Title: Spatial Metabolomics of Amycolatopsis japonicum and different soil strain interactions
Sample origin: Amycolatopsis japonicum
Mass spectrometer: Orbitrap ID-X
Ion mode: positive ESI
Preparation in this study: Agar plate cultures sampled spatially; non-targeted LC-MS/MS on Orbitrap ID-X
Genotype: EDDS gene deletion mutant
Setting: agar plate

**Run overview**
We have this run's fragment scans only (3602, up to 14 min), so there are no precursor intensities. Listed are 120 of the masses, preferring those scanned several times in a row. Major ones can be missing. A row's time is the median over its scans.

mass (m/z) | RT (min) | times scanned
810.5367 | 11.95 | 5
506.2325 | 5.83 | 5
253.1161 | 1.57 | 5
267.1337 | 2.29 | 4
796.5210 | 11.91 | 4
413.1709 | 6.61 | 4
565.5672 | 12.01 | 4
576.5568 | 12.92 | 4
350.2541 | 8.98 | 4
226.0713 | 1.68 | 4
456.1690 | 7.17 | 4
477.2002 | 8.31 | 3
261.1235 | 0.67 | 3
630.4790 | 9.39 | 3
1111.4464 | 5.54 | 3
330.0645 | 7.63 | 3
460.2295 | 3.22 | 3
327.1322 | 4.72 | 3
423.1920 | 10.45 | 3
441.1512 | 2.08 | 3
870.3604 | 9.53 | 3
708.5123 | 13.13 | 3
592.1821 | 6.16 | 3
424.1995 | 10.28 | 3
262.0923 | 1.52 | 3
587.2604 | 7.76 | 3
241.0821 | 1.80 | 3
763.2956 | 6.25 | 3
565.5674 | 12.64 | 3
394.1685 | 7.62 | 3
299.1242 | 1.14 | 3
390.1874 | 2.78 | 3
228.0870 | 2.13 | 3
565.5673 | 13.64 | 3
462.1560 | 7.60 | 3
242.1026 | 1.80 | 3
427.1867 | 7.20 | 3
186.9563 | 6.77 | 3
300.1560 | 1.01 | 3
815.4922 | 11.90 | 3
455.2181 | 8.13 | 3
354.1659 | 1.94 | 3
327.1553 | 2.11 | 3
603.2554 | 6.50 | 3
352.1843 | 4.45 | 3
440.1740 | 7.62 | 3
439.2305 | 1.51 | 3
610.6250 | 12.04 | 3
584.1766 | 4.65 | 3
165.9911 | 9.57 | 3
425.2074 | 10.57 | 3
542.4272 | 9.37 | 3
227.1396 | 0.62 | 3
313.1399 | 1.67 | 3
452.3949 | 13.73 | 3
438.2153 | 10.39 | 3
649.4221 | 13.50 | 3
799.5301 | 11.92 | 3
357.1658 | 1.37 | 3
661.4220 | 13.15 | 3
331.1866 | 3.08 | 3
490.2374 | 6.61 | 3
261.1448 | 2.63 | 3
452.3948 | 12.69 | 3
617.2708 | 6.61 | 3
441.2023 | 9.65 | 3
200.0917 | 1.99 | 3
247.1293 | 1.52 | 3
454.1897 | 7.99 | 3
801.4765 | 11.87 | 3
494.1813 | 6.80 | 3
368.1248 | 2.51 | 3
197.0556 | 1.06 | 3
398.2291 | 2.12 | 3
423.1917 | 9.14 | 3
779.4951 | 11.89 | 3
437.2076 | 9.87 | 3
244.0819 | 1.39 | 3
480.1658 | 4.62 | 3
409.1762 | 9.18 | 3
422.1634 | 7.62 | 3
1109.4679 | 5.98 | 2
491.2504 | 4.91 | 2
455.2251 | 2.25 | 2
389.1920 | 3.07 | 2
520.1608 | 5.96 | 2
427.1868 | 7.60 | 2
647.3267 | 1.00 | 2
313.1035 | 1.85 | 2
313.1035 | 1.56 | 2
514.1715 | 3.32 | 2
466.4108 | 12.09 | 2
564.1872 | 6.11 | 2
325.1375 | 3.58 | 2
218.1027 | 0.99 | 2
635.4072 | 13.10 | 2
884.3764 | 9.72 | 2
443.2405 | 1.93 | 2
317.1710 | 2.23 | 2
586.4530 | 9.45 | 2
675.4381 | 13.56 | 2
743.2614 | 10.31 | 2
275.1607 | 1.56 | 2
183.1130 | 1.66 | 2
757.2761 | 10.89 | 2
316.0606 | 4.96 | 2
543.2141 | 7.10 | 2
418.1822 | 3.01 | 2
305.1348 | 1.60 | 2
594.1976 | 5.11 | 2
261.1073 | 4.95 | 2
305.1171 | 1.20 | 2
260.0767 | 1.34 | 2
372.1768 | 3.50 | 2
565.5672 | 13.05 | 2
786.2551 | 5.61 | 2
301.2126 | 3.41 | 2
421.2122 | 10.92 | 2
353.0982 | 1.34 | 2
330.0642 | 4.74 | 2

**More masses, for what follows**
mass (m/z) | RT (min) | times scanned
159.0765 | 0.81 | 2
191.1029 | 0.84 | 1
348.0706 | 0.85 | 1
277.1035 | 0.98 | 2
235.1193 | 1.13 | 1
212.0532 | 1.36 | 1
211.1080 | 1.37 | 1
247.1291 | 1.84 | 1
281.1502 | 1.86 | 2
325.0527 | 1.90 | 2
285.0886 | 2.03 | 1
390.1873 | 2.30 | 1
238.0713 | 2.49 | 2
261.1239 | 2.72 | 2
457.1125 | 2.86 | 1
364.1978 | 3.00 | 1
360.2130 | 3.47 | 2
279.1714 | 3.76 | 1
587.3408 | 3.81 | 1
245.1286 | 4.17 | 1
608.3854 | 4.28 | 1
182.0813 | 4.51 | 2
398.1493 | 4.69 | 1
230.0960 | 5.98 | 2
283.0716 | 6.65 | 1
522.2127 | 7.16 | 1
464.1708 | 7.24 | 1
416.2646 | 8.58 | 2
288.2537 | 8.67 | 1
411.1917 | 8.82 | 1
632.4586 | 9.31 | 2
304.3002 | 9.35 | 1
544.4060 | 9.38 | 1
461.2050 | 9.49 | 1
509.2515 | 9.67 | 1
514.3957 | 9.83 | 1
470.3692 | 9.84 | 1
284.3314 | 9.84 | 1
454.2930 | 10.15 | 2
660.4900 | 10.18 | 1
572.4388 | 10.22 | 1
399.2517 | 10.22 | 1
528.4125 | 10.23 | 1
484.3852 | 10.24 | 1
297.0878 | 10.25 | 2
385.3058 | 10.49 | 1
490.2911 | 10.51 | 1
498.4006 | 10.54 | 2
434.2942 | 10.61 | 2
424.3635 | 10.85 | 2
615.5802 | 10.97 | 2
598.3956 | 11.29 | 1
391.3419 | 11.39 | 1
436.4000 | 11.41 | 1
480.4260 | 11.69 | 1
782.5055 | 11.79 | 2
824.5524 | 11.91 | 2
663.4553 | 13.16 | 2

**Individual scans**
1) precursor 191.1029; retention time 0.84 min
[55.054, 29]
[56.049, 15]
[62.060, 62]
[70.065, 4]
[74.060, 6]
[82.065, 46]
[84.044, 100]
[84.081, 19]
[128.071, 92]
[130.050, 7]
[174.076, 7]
[M+H]+ of C7H14N2O4; best candidate, uncertain: n5-(2-hydroxyethyl)-l-glutamine, NC(CCC(=O)NCCO)C(=O)O. (p = 0.53). Class: Carboxylic acids and derivatives.
Assigned peaks:
- 55.054 = C4H7+
- 56.049 = C3H6N+
- 62.060 = C2H8NO+
- 70.065 = C4H8N+
- 74.060 = C3H8NO+
- 82.065 = C5H8N+
- 84.044 = C4H6NO+
- 84.081 = C5H10N+
- 128.071 = C6H10NO2+ (loss of CH5NO2)
- 130.050 = C5H8NO3+ (loss of C2H7NO)
- 174.076 = C7H12NO4+ (loss of NH3)
Structure candidates for C7H14N2O4 [M+H]+, most likely first:
- n5-(2-hydroxyethyl)-l-glutamine, NC(CCC(=O)NCCO)C(=O)O: 53%
- 2-amino-5-(2-aminoethoxy)-5-oxopentanoic acid, NCCOC(=O)CCC(N)C(=O)O: 4%
- not listed: 43%

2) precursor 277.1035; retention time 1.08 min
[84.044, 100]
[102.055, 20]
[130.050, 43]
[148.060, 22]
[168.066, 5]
Level 2: .gamma.-Glutamyl-L-glutamic Acid | C10H16N2O7 | [M+H]+ | C(=O)(O)C(CCC(=O)O)NC(=O)CCC(N)C(=O)O Isomers are not excluded.
Assigned peaks:
- 84.044 = C4H6NO+
- 102.055 = C4H8NO2+ (*CCC(N)C(=O)O)
- 130.050 = C5H8NO3+ (*C(=O)CCC(N)C(=O)O)
- 148.060 = C5H10NO4+ (*NC(CCC(=O)O)C(=O)O)
- 168.066 = C8H10NO3+

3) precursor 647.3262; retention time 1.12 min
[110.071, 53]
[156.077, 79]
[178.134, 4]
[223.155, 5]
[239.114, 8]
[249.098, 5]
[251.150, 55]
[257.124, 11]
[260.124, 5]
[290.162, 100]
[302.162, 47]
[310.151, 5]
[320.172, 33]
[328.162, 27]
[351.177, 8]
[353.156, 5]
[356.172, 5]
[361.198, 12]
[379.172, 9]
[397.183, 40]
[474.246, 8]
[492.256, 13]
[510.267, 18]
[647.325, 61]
Tentatively Streptamidine, CC(C)CC1NC(=O)C(Cc2cnc[nH]2)N=C1NC(CO)C(=O)NC(C)C(=O)NC(C(=O)NC(Cc1cnc[nH]1)C(=O)O)C(C)O or a related isomer (C28H42N10O8, [M+H]+). (p = 0.51). Class: Polypeptides.
Assigned peaks:
- 110.071 = C5H8N3+
- 156.077 = C6H10N3O2+
- 178.134 = C10H16N3+
- 223.155 = C11H19N4O+
- 239.114 = C10H15N4O3+
- 249.098 = C11H13N4O3+
- 251.150 = C12H19N4O2+
- 257.124 = C10H17N4O4+
- 260.124 = C10H18N3O5+
- 290.162 = C14H20N5O2+
- 302.162 = C15H20N5O2+
- 320.172 = C15H22N5O3+
- 351.177 = C15H23N6O4+
- 353.156 = C14H21N6O5+
- 356.172 = C18H22N5O3+
- 361.198 = C17H25N6O3+
- 474.246 = C22H32N7O5+
- 492.256 = C22H34N7O6+
- 510.267 = C22H36N7O7+
- 647.325 = precursor
Structure candidates for C28H42N10O8 [M+H]+, most likely first:
- Streptamidine, CC(C)CC1NC(=O)C(Cc2cnc[nH]2)N=C1NC(CO)C(=O)NC(C)C(=O)NC(C(=O)NC(Cc1cnc[nH]1)C(=O)O)C(C)O: 36%
- not listed: 64%

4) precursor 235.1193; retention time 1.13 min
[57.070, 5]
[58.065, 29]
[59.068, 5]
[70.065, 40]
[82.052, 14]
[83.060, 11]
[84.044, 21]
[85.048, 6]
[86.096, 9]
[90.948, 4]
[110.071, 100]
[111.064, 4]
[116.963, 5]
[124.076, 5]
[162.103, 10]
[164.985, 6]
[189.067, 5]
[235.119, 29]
Level 3: C11H14N4O2 | [M+H]+ | Cyclo(his-pro) or isomer | C1CCN2C(=O)C(Cc3cnc[nH]3)NC(=O)C12.
Assigned peaks:
- 70.065 = C4H8N+
- 83.060 = C4H7N2+
- 110.071 = C5H8N3+
- 162.103 = C9H12N3+ (loss of C2H3NO2)
- 235.119 = precursor

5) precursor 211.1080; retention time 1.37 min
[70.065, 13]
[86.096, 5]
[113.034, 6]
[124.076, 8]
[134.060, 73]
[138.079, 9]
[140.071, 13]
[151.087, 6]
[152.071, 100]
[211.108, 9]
[M+H]+ of C10H14N2O3; best candidate, uncertain: CC(=O)NCc1c(CO)cnc(C)c1O. (p = 0.59).
Assigned peaks:
- 70.065 = C4H8N+
- 86.096 = C5H12N+
- 113.034 = C4H5N2O2+ (loss of C6H10O)
- 124.076 = C7H10NO+ (loss of C3H5NO2)
- 134.060 = C8H8NO+ (loss of C2H7NO2)
- 140.071 = C7H10NO2+ (loss of C3H5NO)
- 151.087 = C8H11N2O+ (loss of C2H4O2)
- 152.071 = C8H10NO2+ (loss of C2H5NO)
- 211.108 = precursor
Structure candidates for C10H14N2O3 [M+H]+, most likely first:
- CC(=O)NCc1c(CO)cnc(C)c1O: 59%
- CC(=O)NCc1c(C)cc(C)n(O)c1=O: 4%
- not listed: 37%

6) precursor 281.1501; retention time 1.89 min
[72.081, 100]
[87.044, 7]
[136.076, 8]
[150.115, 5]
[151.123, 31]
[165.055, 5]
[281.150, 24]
Tentative: Val-Tyr (C14H20N2O4, [M+H]+), C(Cc1ccc(O)cc1)(NC(=O)C(N)C(C)C)C(=O)O, or a close isomer.
Assigned peaks:
- 72.081 = C4H10N+
- 136.076 = C8H10NO+
- 165.055 = C9H9O3+
- 281.150 = precursor

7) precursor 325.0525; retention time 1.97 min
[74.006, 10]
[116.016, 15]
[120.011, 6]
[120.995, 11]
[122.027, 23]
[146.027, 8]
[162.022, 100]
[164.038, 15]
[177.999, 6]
Level 2: N,N'-Diacetyl-L-cystine | C10H16N2O6S2 | [M+H]+ | CC(=O)NC(CSSCC(NC(C)=O)C(=O)O)C(=O)O Regioisomers cannot be ruled out by MS2.
Assigned peaks:
- 74.006 = C2H4NS+
- 116.016 = C4H6NOS+
- 120.011 = C3H6NO2S+
- 120.995 = C3H5O3S+
- 122.027 = C3H8NO2S+
- 146.027 = C5H8NO2S+
- 162.022 = C5H8NO3S+ (*SCC(NC(C)=O)C(=O)O)
- 164.038 = C5H10NO3S+ (*SCC(NC(C)=O)C(=O)O)
- 177.999 = C5H8NO2S2+

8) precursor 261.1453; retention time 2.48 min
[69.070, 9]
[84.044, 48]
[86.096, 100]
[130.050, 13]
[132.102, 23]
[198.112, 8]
C11H20N2O5, seen as [M+H]+. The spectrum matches gamma-Glutamylleucine, CC(C)CC(NC(=O)CCC(N)C(=O)O)C(=O)O (MSI level 2). Regioisomers cannot be ruled out by MS2.
Assigned peaks:
- 84.044 = C4H6NO+
- 86.096 = C5H12N+
- 130.050 = C5H8NO3+
- 132.102 = C6H14NO2+
- 198.112 = C10H16NO3+ (loss of CH5NO2)

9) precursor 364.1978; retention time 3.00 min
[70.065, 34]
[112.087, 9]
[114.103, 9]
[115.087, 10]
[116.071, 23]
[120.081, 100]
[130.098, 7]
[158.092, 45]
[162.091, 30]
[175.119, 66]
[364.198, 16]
Tentatively CC(=O)NC(Cc1ccccc1)C(=O)NC(CCCN=C(N)N)C(=O)O or a related isomer (C17H25N5O4, [M+H]+). (p = 0.55).
Assigned peaks:
- 70.065 = C4H8N+
- 112.087 = C5H10N3+
- 114.103 = C5H12N3+
- 115.087 = C5H11N2O+
- 116.071 = C5H10NO2+
- 120.081 = C8H10N+
- 130.098 = C5H12N3O+
- 158.092 = C6H12N3O2+
- 162.091 = C10H12NO+
- 175.119 = C6H15N4O2+
- 364.198 = precursor

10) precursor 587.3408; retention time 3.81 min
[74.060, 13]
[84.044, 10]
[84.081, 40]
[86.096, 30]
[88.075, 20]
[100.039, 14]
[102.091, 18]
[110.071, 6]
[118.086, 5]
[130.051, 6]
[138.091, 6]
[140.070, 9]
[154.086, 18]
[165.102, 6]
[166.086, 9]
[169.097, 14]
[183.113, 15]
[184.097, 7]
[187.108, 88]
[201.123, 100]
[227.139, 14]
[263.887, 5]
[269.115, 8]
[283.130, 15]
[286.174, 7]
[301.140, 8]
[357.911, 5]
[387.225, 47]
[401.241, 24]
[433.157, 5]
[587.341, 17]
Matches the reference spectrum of desmethylenylnocardamine. Formula C26H46N6O9, ion [M+H]+, structure O=C1CCC(=O)N(O)CCCCCNC(=O)CCC(=O)N(O)CCCCNC(=O)CCC(=O)N(O)CCCCCN1.
Assigned peaks:
- 84.081 = C5H10N+
- 88.075 = C4H10NO+
- 100.039 = C4H6NO2+
- 102.091 = C5H12NO+
- 138.091 = C8H12NO+
- 140.070 = C7H10NO2+
- 154.086 = C8H12NO2+
- 165.102 = C9H13N2O+
- 166.086 = C9H12NO2+
- 169.097 = C8H13N2O2+
- 183.113 = C9H15N2O2+
- 184.097 = C9H14NO3+
- 187.108 = C8H15N2O3+
- 201.123 = C9H17N2O3+
- 269.115 = C13H13N6O+
- 283.130 = C14H15N6O+
- 387.225 = C17H31N4O6+
- 401.241 = C20H35NO7+•
- 587.341 = precursor

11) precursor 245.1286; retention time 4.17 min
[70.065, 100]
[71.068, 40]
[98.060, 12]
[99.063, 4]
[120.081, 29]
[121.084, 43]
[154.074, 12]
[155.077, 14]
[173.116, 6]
[M+H]+ of C14H16N2O2; probably cyclo(L-Phe-D-Pro), O=C1NC(Cc2ccccc2)C(=O)N2CCCC12 or a near isomer. (p = 0.88).
Assigned peaks:
- 70.065 = C4H8N+
- 98.060 = C5H8NO+
- 120.081 = C8H10N+
- 154.074 = C7H10N2O2+•

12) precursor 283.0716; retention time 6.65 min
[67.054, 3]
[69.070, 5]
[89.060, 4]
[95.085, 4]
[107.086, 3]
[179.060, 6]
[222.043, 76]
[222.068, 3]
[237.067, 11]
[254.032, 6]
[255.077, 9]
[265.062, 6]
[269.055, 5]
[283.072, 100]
Tentatively phencomycin, COC(=O)c1cccc2nc3c(C(=O)O)cccc3nc12 or a related isomer (C15H10N2O4, [M+H]+). (p = 0.50). Class: Diazanaphthalenes.
Assigned peaks:
- 179.060 = C12H7N2+
- 237.067 = C14H9N2O2+ (loss of CH2O2)
- 255.077 = C14H11N2O3+ (loss of CO)
- 269.055 = C14H9N2O4+ (loss of CH2)
- 283.072 = precursor
Structure candidates for C15H10N2O4 [M+H]+, most likely first:
- phencomycin, COC(=O)c1cccc2nc3c(C(=O)O)cccc3nc12: 23%
- 6-formyl-9-methoxyphenazine-1-carboxylic acid, COc1ccc(C=O)c2nc3cccc(C(=O)O)c3nc12: 7%
- not listed: 70%

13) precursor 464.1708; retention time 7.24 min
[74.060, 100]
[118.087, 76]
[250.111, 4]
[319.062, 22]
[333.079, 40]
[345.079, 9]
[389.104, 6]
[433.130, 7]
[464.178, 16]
[M+H]+ of C26H25NO7; best candidate, uncertain: Mayamycin, CNC1CC(c2c(O)c3c(c4c(O)cc(C)cc24)C(=O)c2cccc(O)c2C3=O)OC(C)C1O. (p = 0.58).
Assigned peaks:
- 74.060 = C3H8NO+
- 118.087 = C5H12NO2+
Structure candidates for C26H25NO7 [M+H]+, most likely first:
- Mayamycin, CNC1CC(c2c(O)c3c(c4c(O)cc(C)cc24)C(=O)c2cccc(O)c2C3=O)OC(C)C1O: 58%
- not listed: 42%

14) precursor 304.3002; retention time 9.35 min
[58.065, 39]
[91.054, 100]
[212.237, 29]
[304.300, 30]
[M]+ of C21H38N: Benzododecinium, CCCCCCCCCCCC[N+](C)(C)Cc1ccccc1, or an isomer much like it. (p = 0.97).
Assigned peaks:
- 58.065 = C3H8N+
- 91.054 = C7H7+
- 212.237 = C14H30N+ (loss of C7H8)
- 304.300 = precursor

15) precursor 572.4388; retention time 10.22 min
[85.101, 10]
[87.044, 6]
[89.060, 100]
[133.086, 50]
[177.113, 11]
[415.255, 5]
Tentatively CCCCCCCCCCOCCOCCOCCOCCOCCOCCOCCOCCOCCO or a related isomer (C28H58O10, [M+NH4]+). (p = 0.51).
Assigned peaks:
- 85.101 = C6H13+
- 87.044 = C4H7O2+
- 89.060 = C4H9O2+
- 133.086 = C6H13O3+
- 177.113 = C8H17O4+

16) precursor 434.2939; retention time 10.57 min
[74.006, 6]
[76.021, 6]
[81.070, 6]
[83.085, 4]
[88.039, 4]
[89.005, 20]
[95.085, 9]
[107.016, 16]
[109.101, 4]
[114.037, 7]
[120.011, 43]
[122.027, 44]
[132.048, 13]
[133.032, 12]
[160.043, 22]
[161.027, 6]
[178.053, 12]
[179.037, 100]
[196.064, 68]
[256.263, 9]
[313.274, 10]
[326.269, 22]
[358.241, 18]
Tentatively CCCCCCCCCCCCCCCC(=O)NC(CSCC(O)CO)C(=O)O or a related isomer (C22H43NO5S, [M+H]+). (p = 0.51).
Assigned peaks:
- 74.006 = C2H4NS+
- 76.021 = C2H6NS+
- 81.070 = C6H9+
- 83.085 = C6H11+
- 88.039 = C3H6NO2+
- 89.005 = C3H5OS+
- 95.085 = C7H11+
- 107.016 = C3H7O2S+
- 109.101 = C8H13+
- 114.037 = C5H8NS+
- 120.011 = C3H6NO2S+
- 122.027 = C3H8NO2S+
- 132.048 = C5H10NOS+
- 133.032 = C5H9O2S+
- 160.043 = C6H10NO2S+
- 161.027 = C6H9O3S+
- 178.053 = C6H12NO3S+
- 179.037 = C6H11O4S+
- 196.064 = C6H14NO4S+
- 256.263 = C16H34NO+
- 313.274 = C19H37O3+
- 326.269 = C19H36NO3+
- 358.241 = C19H36NO3S+ (loss of C3H8O2)

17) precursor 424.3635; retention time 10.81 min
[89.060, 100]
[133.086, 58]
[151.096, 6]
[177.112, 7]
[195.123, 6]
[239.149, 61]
[M+NH4]+ of C22H46O6; probably Laureth-5, CCCCCCCCCCCCOCCOCCOCCOCCOCCO or a near isomer. (p = 0.78).
Assigned peaks:
- 151.096 = C6H15O4+
- 195.123 = C8H19O5+
- 239.149 = C10H23O6+
Structure candidates for C22H46O6 [M+NH4]+, most likely first:
- Laureth-5, CCCCCCCCCCCCOCCOCCOCCOCCOCCO: 49%
- CCCCCCCCCCC(C)OCCOCCOCCOCCOCCO: 17%
- CCCCCCCCCC(CC)OCCOCCOCCOCCOCCO: 9%
- CCCCCCCC(CCCC)OCCOCCOCCOCCOCCO: 4%
- not listed: 21%

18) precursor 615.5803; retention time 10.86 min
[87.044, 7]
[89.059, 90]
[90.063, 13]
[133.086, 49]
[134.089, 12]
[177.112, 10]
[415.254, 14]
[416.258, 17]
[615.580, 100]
[M+Na]+ of C38H76N2O2; probably CCCCCCCCCCCCCCCCCC(=O)NCCNC(=O)CCCCCCCCCCCCCCCCC or a near isomer. (p = 0.71). Class: Fatty Acyls. Another ion of the same compound would help confirm this.
Assigned peaks:
- 87.044 = C4H7O2+
- 615.580 = precursor

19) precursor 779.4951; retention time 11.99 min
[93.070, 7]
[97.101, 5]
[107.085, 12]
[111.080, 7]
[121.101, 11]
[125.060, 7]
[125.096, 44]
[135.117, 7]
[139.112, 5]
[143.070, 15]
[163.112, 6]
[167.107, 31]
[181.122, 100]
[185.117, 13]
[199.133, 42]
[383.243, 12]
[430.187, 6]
Tentatively CCC1CC2CCC(O2)C(C)C(=O)OC(C)CC2CCC(O2)C(C)C(=O)OC(C(C)C)CC2CCC(O2)C(C)C(=O)OC(C)CC2CCC(O2)C(C)C(=O)O1 or a related isomer (C43H70O12, [M+H]+). (p = 0.51).
Assigned peaks:
- 93.070 = C7H9+
- 97.101 = C7H13+
- 107.085 = C8H11+
- 111.080 = C7H11O+
- 121.101 = C9H13+
- 125.060 = C7H9O2+
- 125.096 = C8H13O+
- 135.117 = C10H15+
- 139.112 = C9H15O+
- 143.070 = C7H11O3+
- 163.112 = C11H15O+
- 167.107 = C10H15O2+
- 181.122 = C11H17O2+
- 185.117 = C10H17O3+
- 199.133 = C11H19O3+
- 383.243 = C21H35O6+

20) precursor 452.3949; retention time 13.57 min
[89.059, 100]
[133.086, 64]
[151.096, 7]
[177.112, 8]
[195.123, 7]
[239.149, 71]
[M+NH4]+ of C24H50O6; probably CCCCCCCCCCCCCCOCCOCCOCCOCCOCCO or a near isomer. (p = 0.75).
Assigned peaks:
- 151.096 = C6H15O4+
- 195.123 = C8H19O5+
- 239.149 = C10H23O6+

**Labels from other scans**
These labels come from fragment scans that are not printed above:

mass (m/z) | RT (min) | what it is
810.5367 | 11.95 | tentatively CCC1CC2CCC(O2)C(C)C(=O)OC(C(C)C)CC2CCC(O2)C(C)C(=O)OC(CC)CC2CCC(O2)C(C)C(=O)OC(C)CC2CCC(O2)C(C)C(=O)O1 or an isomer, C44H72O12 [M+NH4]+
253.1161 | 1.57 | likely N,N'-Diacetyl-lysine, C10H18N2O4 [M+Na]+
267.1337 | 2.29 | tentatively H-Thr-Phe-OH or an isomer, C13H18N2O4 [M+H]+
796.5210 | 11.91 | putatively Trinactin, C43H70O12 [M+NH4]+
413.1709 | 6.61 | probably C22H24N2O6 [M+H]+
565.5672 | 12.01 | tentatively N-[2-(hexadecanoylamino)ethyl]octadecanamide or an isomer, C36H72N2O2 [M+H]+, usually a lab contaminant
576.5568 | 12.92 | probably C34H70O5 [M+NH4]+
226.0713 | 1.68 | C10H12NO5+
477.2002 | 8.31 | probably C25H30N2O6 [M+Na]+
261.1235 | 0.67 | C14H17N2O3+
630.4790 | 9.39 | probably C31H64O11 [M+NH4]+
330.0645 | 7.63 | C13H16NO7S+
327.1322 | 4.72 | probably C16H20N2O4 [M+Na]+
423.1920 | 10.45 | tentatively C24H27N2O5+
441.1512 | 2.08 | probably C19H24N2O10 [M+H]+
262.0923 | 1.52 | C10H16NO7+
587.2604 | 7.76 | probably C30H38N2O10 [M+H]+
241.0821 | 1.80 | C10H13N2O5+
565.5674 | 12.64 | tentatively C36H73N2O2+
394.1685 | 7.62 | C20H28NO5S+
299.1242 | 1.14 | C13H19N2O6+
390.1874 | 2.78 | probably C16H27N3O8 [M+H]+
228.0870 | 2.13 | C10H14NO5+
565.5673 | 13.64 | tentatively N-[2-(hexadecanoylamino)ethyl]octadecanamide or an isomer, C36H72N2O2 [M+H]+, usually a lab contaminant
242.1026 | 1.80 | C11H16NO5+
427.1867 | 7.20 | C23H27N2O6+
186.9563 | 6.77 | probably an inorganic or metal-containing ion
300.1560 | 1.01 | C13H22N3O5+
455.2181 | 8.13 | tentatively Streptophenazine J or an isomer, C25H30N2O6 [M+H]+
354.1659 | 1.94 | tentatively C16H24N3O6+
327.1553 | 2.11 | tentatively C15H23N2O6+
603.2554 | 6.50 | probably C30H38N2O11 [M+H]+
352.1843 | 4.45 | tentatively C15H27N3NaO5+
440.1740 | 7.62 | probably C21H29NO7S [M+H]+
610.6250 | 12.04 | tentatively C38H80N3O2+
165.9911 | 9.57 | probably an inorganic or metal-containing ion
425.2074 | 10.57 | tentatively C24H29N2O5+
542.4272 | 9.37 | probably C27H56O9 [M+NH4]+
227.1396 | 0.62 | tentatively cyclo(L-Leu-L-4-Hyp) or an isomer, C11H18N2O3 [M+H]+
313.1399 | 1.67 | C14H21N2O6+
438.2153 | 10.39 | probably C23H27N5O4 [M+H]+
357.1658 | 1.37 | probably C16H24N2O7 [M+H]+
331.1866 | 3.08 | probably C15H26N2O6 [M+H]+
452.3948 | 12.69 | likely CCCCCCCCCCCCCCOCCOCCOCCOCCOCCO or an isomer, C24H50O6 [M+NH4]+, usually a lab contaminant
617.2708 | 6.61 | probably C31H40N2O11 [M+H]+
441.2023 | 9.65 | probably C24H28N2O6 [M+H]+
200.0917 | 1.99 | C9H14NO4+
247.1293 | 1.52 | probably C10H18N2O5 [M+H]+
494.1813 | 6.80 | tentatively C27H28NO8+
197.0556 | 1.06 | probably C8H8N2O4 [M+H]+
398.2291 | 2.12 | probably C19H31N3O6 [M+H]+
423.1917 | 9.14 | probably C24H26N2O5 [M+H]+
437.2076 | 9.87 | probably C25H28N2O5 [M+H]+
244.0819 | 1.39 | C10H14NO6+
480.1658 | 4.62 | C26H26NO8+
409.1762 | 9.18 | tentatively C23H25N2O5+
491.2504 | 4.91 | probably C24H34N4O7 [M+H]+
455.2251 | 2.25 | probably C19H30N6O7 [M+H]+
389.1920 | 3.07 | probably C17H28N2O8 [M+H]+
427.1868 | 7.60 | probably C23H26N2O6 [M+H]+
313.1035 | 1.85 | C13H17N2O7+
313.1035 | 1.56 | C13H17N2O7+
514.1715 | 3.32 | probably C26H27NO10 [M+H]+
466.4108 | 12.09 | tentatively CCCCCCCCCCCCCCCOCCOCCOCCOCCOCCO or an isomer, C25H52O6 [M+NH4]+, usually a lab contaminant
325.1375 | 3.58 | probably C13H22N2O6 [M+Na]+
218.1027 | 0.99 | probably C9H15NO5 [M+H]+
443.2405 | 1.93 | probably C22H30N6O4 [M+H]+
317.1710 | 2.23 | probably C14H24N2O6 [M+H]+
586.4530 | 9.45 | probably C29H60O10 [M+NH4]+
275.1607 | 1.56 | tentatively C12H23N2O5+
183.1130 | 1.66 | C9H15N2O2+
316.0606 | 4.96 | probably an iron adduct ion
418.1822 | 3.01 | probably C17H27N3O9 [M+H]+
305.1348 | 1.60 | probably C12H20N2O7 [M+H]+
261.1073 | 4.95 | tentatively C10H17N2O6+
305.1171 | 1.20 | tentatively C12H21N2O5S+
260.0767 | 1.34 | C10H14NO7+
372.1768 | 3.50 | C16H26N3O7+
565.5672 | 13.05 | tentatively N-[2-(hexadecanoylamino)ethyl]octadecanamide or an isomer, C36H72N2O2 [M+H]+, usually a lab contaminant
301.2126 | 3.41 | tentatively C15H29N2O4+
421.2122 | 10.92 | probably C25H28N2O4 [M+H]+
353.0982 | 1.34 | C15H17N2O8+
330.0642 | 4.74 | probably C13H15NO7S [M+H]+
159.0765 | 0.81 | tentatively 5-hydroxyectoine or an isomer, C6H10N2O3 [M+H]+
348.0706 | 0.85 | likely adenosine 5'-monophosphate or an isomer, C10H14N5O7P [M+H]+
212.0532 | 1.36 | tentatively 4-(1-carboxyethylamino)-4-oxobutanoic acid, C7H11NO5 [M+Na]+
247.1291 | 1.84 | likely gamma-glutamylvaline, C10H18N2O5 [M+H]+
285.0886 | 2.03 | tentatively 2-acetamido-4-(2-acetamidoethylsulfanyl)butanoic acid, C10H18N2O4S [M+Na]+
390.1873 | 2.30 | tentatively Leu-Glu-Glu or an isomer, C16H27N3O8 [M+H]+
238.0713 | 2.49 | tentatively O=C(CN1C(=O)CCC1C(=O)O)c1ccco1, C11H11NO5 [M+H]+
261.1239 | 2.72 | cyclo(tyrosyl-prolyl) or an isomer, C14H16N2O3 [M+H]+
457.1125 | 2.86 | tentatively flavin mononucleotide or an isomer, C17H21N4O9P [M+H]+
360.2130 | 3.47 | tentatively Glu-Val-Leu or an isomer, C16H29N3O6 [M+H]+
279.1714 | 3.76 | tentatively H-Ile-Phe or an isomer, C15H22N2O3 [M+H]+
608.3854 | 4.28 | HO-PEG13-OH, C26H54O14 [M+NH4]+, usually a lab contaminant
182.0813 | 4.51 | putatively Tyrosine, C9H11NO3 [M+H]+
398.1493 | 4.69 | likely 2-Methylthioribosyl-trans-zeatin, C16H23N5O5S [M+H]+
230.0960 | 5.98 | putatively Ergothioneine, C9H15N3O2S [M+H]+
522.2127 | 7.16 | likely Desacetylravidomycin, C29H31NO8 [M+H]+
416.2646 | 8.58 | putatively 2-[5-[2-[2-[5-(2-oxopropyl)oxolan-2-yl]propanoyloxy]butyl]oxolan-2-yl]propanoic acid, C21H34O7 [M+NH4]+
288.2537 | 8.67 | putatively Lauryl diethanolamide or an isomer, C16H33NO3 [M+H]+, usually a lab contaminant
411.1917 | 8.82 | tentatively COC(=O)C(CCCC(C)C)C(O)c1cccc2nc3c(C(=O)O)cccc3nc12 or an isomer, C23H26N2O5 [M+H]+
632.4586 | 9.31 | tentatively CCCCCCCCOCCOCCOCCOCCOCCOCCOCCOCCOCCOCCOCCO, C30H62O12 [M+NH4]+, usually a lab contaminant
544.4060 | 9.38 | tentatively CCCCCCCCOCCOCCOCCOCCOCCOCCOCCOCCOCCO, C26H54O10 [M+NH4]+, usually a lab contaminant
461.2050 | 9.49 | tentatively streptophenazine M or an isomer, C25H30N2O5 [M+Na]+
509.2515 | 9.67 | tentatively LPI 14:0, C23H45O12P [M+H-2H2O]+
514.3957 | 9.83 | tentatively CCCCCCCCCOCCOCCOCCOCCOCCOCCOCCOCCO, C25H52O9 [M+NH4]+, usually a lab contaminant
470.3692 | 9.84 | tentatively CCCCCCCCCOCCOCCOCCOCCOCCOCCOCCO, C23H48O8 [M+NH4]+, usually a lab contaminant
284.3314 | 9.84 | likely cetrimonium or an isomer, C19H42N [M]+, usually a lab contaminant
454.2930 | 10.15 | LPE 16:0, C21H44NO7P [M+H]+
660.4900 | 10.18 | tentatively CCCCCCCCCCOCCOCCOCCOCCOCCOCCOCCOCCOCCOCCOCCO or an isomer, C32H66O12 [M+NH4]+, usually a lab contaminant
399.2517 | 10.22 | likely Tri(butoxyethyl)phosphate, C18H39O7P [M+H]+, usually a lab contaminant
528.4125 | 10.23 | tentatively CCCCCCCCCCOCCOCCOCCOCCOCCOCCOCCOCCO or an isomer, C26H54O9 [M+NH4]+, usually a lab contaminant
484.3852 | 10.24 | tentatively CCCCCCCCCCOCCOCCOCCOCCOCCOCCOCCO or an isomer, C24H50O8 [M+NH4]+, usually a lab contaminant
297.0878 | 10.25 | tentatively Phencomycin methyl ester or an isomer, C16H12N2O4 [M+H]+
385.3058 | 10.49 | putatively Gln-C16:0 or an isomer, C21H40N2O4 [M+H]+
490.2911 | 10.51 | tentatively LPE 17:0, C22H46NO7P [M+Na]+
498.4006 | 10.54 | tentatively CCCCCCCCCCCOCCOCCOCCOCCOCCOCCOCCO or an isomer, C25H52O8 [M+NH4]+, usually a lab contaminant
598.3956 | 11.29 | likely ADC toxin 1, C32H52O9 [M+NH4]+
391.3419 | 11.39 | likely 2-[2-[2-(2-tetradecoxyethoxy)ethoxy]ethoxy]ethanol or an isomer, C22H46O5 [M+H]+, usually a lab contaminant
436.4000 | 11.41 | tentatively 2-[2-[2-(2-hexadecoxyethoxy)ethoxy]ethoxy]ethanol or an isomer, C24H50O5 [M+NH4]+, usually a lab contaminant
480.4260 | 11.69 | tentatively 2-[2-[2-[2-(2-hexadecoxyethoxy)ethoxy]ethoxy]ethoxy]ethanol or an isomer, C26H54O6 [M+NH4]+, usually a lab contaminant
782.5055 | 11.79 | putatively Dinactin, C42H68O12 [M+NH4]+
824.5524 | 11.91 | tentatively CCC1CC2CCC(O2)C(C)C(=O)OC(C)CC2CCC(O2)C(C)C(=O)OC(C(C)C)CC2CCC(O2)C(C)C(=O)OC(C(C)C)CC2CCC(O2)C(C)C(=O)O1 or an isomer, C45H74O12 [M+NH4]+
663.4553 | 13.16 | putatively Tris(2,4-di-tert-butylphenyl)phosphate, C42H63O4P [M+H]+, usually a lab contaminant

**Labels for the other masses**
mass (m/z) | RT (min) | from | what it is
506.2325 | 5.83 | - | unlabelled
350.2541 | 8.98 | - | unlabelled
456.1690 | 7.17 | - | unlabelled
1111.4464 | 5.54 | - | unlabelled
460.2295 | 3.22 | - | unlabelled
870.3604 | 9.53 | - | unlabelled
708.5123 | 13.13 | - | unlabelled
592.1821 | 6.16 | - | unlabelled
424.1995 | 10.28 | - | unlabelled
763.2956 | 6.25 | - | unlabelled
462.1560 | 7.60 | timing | probably [M+Na]+ of the molecule that gives 440.1740 (C21H29NO7S)
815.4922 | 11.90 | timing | probably [M+Na]+ of the molecule that gives 810.5367 (C44H72O12)
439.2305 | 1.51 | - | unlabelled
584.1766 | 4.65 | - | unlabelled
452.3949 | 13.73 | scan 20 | likely CCCCCCCCCCCCCCOCCOCCOCCOCCOCCO or an isomer, C24H50O6 [M+NH4]+, usually a lab contaminant
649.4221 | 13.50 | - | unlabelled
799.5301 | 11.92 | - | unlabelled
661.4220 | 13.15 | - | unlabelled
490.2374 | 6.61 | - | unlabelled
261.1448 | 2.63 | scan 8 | putatively gamma-Glutamylleucine or an isomer, C11H20N2O5 [M+H]+
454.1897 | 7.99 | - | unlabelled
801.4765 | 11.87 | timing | probably [M+Na]+ of the molecule that gives 796.5210 (putatively Trinactin)
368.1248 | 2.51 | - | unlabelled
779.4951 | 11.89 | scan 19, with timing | tentatively CCC1CC2CCC(O2)C(C)C(=O)OC(C)CC2CCC(O2)C(C)C(=O)OC(C(C)C)CC2CCC(O2)C(C)C(=O)OC(C)CC2CCC(O2)C(C)C(=O)O1 or an isomer, C43H70O12 [M+H]+, though it may just be [M+H]+ of the molecule that gives 796.5210 (putatively Trinactin)
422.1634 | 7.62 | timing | probably [M+H-H2O]+ of the molecule that gives 440.1740 (C21H29NO7S)
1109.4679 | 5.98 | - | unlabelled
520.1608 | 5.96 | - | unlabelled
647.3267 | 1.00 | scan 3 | tentatively Streptamidine or an isomer, C28H42N10O8 [M+H]+
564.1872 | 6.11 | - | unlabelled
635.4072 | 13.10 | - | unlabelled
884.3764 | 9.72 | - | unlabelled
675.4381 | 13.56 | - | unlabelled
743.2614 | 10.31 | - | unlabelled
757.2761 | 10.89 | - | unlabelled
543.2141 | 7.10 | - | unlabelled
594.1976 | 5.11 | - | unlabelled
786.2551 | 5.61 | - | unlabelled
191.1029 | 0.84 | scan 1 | tentatively n5-(2-hydroxyethyl)-l-glutamine, C7H14N2O4 [M+H]+
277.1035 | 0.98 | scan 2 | putatively .gamma.-Glutamyl-L-glutamic Acid, C10H16N2O7 [M+H]+
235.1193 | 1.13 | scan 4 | tentatively Cyclo(his-pro) or an isomer, C11H14N4O2 [M+H]+
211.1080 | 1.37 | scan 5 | tentatively CC(=O)NCc1c(CO)cnc(C)c1O, C10H14N2O3 [M+H]+
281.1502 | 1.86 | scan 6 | tentatively Val-Tyr or an isomer, C14H20N2O4 [M+H]+
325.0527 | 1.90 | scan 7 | putatively N,N'-Diacetyl-L-cystine, C10H16N2O6S2 [M+H]+
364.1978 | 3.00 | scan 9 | tentatively CC(=O)NC(Cc1ccccc1)C(=O)NC(CCCN=C(N)N)C(=O)O or an isomer, C17H25N5O4 [M+H]+
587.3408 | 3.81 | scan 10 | putatively desmethylenylnocardamine, C26H46N6O9 [M+H]+
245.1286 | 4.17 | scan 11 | likely cyclo(L-Phe-D-Pro) or an isomer, C14H16N2O2 [M+H]+
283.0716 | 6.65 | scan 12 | tentatively phencomycin or an isomer, C15H10N2O4 [M+H]+
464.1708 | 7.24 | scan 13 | tentatively Mayamycin, C26H25NO7 [M+H]+
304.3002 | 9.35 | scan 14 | Benzododecinium or an isomer, C21H38N [M]+, usually a lab contaminant
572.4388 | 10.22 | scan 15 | tentatively CCCCCCCCCCOCCOCCOCCOCCOCCOCCOCCOCCOCCO or an isomer, C28H58O10 [M+NH4]+, usually a lab contaminant
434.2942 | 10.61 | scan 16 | tentatively CCCCCCCCCCCCCCCC(=O)NC(CSCC(O)CO)C(=O)O or an isomer, C22H43NO5S [M+H]+
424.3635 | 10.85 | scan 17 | likely Laureth-5 or an isomer, C22H46O6 [M+NH4]+, usually a lab contaminant
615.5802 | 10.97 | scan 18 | likely CCCCCCCCCCCCCCCCCC(=O)NCCNC(=O)CCCCCCCCCCCCCCCCC or an isomer, C38H76N2O2 [M+Na]+, usually a lab contaminant

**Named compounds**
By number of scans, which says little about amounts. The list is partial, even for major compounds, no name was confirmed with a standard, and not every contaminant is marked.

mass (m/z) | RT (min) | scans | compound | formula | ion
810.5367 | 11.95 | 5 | tentatively CCC1CC2CCC(O2)C(C)C(=O)OC(C(C)C)CC2CCC(O2)C(C)C(=O)OC(CC)CC2CCC(O2)C(C)C(=O)OC(C)CC2CCC(O2)C(C)C(=O)O1 or an isomer | C44H72O12 | [M+NH4]+
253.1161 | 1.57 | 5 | likely N,N'-Diacetyl-lysine | C10H18N2O4 | [M+Na]+
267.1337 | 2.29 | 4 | tentatively H-Thr-Phe-OH or an isomer | C13H18N2O4 | [M+H]+
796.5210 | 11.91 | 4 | putatively Trinactin | C43H70O12 | [M+NH4]+
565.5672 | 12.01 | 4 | tentatively N-[2-(hexadecanoylamino)ethyl]octadecanamide or an isomer, usually a lab contaminant | C36H72N2O2 | [M+H]+
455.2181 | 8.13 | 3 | tentatively Streptophenazine J or an isomer | C25H30N2O6 | [M+H]+
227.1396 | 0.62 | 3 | tentatively cyclo(L-Leu-L-4-Hyp) or an isomer | C11H18N2O3 | [M+H]+
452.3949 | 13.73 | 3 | likely CCCCCCCCCCCCCCOCCOCCOCCOCCOCCO or an isomer, usually a lab contaminant | C24H50O6 | [M+NH4]+
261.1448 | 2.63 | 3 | putatively gamma-Glutamylleucine or an isomer | C11H20N2O5 | [M+H]+
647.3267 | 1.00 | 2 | tentatively Streptamidine or an isomer | C28H42N10O8 | [M+H]+
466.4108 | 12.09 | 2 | tentatively CCCCCCCCCCCCCCCOCCOCCOCCOCCOCCO or an isomer, usually a lab contaminant | C25H52O6 | [M+NH4]+
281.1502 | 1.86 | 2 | tentatively Val-Tyr or an isomer | C14H20N2O4 | [M+H]+
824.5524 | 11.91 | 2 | tentatively CCC1CC2CCC(O2)C(C)C(=O)OC(C)CC2CCC(O2)C(C)C(=O)OC(C(C)C)CC2CCC(O2)C(C)C(=O)OC(C(C)C)CC2CCC(O2)C(C)C(=O)O1 or an isomer | C45H74O12 | [M+NH4]+
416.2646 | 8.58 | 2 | putatively 2-[5-[2-[2-[5-(2-oxopropyl)oxolan-2-yl]propanoyloxy]butyl]oxolan-2-yl]propanoic acid | C21H34O7 | [M+NH4]+
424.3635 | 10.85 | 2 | likely Laureth-5 or an isomer, usually a lab contaminant | C22H46O6 | [M+NH4]+
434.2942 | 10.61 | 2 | tentatively CCCCCCCCCCCCCCCC(=O)NC(CSCC(O)CO)C(=O)O or an isomer | C22H43NO5S | [M+H]+
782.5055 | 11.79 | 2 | putatively Dinactin | C42H68O12 | [M+NH4]+
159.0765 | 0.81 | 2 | tentatively 5-hydroxyectoine or an isomer | C6H10N2O3 | [M+H]+
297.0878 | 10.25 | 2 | tentatively Phencomycin methyl ester or an isomer | C16H12N2O4 | [M+H]+
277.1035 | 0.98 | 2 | putatively .gamma.-Glutamyl-L-glutamic Acid | C10H16N2O7 | [M+H]+
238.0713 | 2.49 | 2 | tentatively O=C(CN1C(=O)CCC1C(=O)O)c1ccco1 | C11H11NO5 | [M+H]+
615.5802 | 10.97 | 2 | likely CCCCCCCCCCCCCCCCCC(=O)NCCNC(=O)CCCCCCCCCCCCCCCCC or an isomer, usually a lab contaminant | C38H76N2O2 | [M+Na]+
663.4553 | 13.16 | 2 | putatively Tris(2,4-di-tert-butylphenyl)phosphate, usually a lab contaminant | C42H63O4P | [M+H]+
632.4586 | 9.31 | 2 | tentatively CCCCCCCCOCCOCCOCCOCCOCCOCCOCCOCCOCCOCCOCCO, usually a lab contaminant | C30H62O12 | [M+NH4]+
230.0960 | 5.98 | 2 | putatively Ergothioneine | C9H15N3O2S | [M+H]+
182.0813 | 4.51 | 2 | putatively Tyrosine | C9H11NO3 | [M+H]+
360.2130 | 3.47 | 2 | tentatively Glu-Val-Leu or an isomer | C16H29N3O6 | [M+H]+
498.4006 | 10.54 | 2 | tentatively CCCCCCCCCCCOCCOCCOCCOCCOCCOCCOCCO or an isomer, usually a lab contaminant | C25H52O8 | [M+NH4]+
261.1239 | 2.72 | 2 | cyclo(tyrosyl-prolyl) or an isomer | C14H16N2O3 | [M+H]+
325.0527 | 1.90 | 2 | putatively N,N'-Diacetyl-L-cystine | C10H16N2O6S2 | [M+H]+
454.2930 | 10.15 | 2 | LPE 16:0 | C21H44NO7P | [M+H]+
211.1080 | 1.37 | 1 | tentatively CC(=O)NCc1c(CO)cnc(C)c1O | C10H14N2O3 | [M+H]+
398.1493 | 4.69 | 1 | likely 2-Methylthioribosyl-trans-zeatin | C16H23N5O5S | [M+H]+
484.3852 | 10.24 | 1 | tentatively CCCCCCCCCCOCCOCCOCCOCCOCCOCCOCCO or an isomer, usually a lab contaminant | C24H50O8 | [M+NH4]+
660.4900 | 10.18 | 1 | tentatively CCCCCCCCCCOCCOCCOCCOCCOCCOCCOCCOCCOCCOCCOCCO or an isomer, usually a lab contaminant | C32H66O12 | [M+NH4]+
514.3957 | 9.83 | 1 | tentatively CCCCCCCCCOCCOCCOCCOCCOCCOCCOCCOCCO, usually a lab contaminant | C25H52O9 | [M+NH4]+
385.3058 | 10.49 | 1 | putatively Gln-C16:0 or an isomer | C21H40N2O4 | [M+H]+
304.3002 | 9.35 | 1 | Benzododecinium or an isomer, usually a lab contaminant | C21H38N | [M]+
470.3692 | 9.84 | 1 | tentatively CCCCCCCCCOCCOCCOCCOCCOCCOCCOCCO, usually a lab contaminant | C23H48O8 | [M+NH4]+
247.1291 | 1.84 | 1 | likely gamma-glutamylvaline | C10H18N2O5 | [M+H]+
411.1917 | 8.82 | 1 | tentatively COC(=O)C(CCCC(C)C)C(O)c1cccc2nc3c(C(=O)O)cccc3nc12 or an isomer | C23H26N2O5 | [M+H]+
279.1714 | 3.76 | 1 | tentatively H-Ile-Phe or an isomer | C15H22N2O3 | [M+H]+
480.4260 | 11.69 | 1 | tentatively 2-[2-[2-[2-(2-hexadecoxyethoxy)ethoxy]ethoxy]ethoxy]ethanol or an isomer, usually a lab contaminant | C26H54O6 | [M+NH4]+
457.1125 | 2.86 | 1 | tentatively flavin mononucleotide or an isomer | C17H21N4O9P | [M+H]+
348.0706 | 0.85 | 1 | likely adenosine 5'-monophosphate or an isomer | C10H14N5O7P | [M+H]+
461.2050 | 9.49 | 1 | tentatively streptophenazine M or an isomer | C25H30N2O5 | [M+Na]+
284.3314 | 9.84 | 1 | likely cetrimonium or an isomer, usually a lab contaminant | C19H42N | [M]+
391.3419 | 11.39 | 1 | likely 2-[2-[2-(2-tetradecoxyethoxy)ethoxy]ethoxy]ethanol or an isomer, usually a lab contaminant | C22H46O5 | [M+H]+
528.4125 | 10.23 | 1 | tentatively CCCCCCCCCCOCCOCCOCCOCCOCCOCCOCCOCCO or an isomer, usually a lab contaminant | C26H54O9 | [M+NH4]+
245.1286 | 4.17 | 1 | likely cyclo(L-Phe-D-Pro) or an isomer | C14H16N2O2 | [M+H]+
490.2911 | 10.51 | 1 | tentatively LPE 17:0 | C22H46NO7P | [M+Na]+
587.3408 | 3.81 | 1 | putatively desmethylenylnocardamine | C26H46N6O9 | [M+H]+
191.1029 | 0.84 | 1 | tentatively n5-(2-hydroxyethyl)-l-glutamine | C7H14N2O4 | [M+H]+
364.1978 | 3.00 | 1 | tentatively CC(=O)NC(Cc1ccccc1)C(=O)NC(CCCN=C(N)N)C(=O)O or an isomer | C17H25N5O4 | [M+H]+
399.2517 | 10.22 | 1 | likely Tri(butoxyethyl)phosphate, usually a lab contaminant | C18H39O7P | [M+H]+
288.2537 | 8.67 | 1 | putatively Lauryl diethanolamide or an isomer, usually a lab contaminant | C16H33NO3 | [M+H]+
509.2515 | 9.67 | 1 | tentatively LPI 14:0 | C23H45O12P | [M+H-2H2O]+
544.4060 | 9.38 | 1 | tentatively CCCCCCCCOCCOCCOCCOCCOCCOCCOCCOCCOCCO, usually a lab contaminant | C26H54O10 | [M+NH4]+
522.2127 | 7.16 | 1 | likely Desacetylravidomycin | C29H31NO8 | [M+H]+
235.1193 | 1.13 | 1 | tentatively Cyclo(his-pro) or an isomer | C11H14N4O2 | [M+H]+
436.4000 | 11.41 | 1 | tentatively 2-[2-[2-(2-hexadecoxyethoxy)ethoxy]ethoxy]ethanol or an isomer, usually a lab contaminant | C24H50O5 | [M+NH4]+
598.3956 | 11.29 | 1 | likely ADC toxin 1 | C32H52O9 | [M+NH4]+
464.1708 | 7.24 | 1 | tentatively Mayamycin | C26H25NO7 | [M+H]+
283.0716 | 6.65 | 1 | tentatively phencomycin or an isomer | C15H10N2O4 | [M+H]+
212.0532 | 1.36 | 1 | tentatively 4-(1-carboxyethylamino)-4-oxobutanoic acid | C7H11NO5 | [M+Na]+
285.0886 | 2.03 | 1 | tentatively 2-acetamido-4-(2-acetamidoethylsulfanyl)butanoic acid | C10H18N2O4S | [M+Na]+
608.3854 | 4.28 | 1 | HO-PEG13-OH, usually a lab contaminant | C26H54O14 | [M+NH4]+
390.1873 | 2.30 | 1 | tentatively Leu-Glu-Glu or an isomer | C16H27N3O8 | [M+H]+
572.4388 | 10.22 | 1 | tentatively CCCCCCCCCCOCCOCCOCCOCCOCCOCCOCCOCCOCCO or an isomer, usually a lab contaminant | C28H58O10 | [M+NH4]+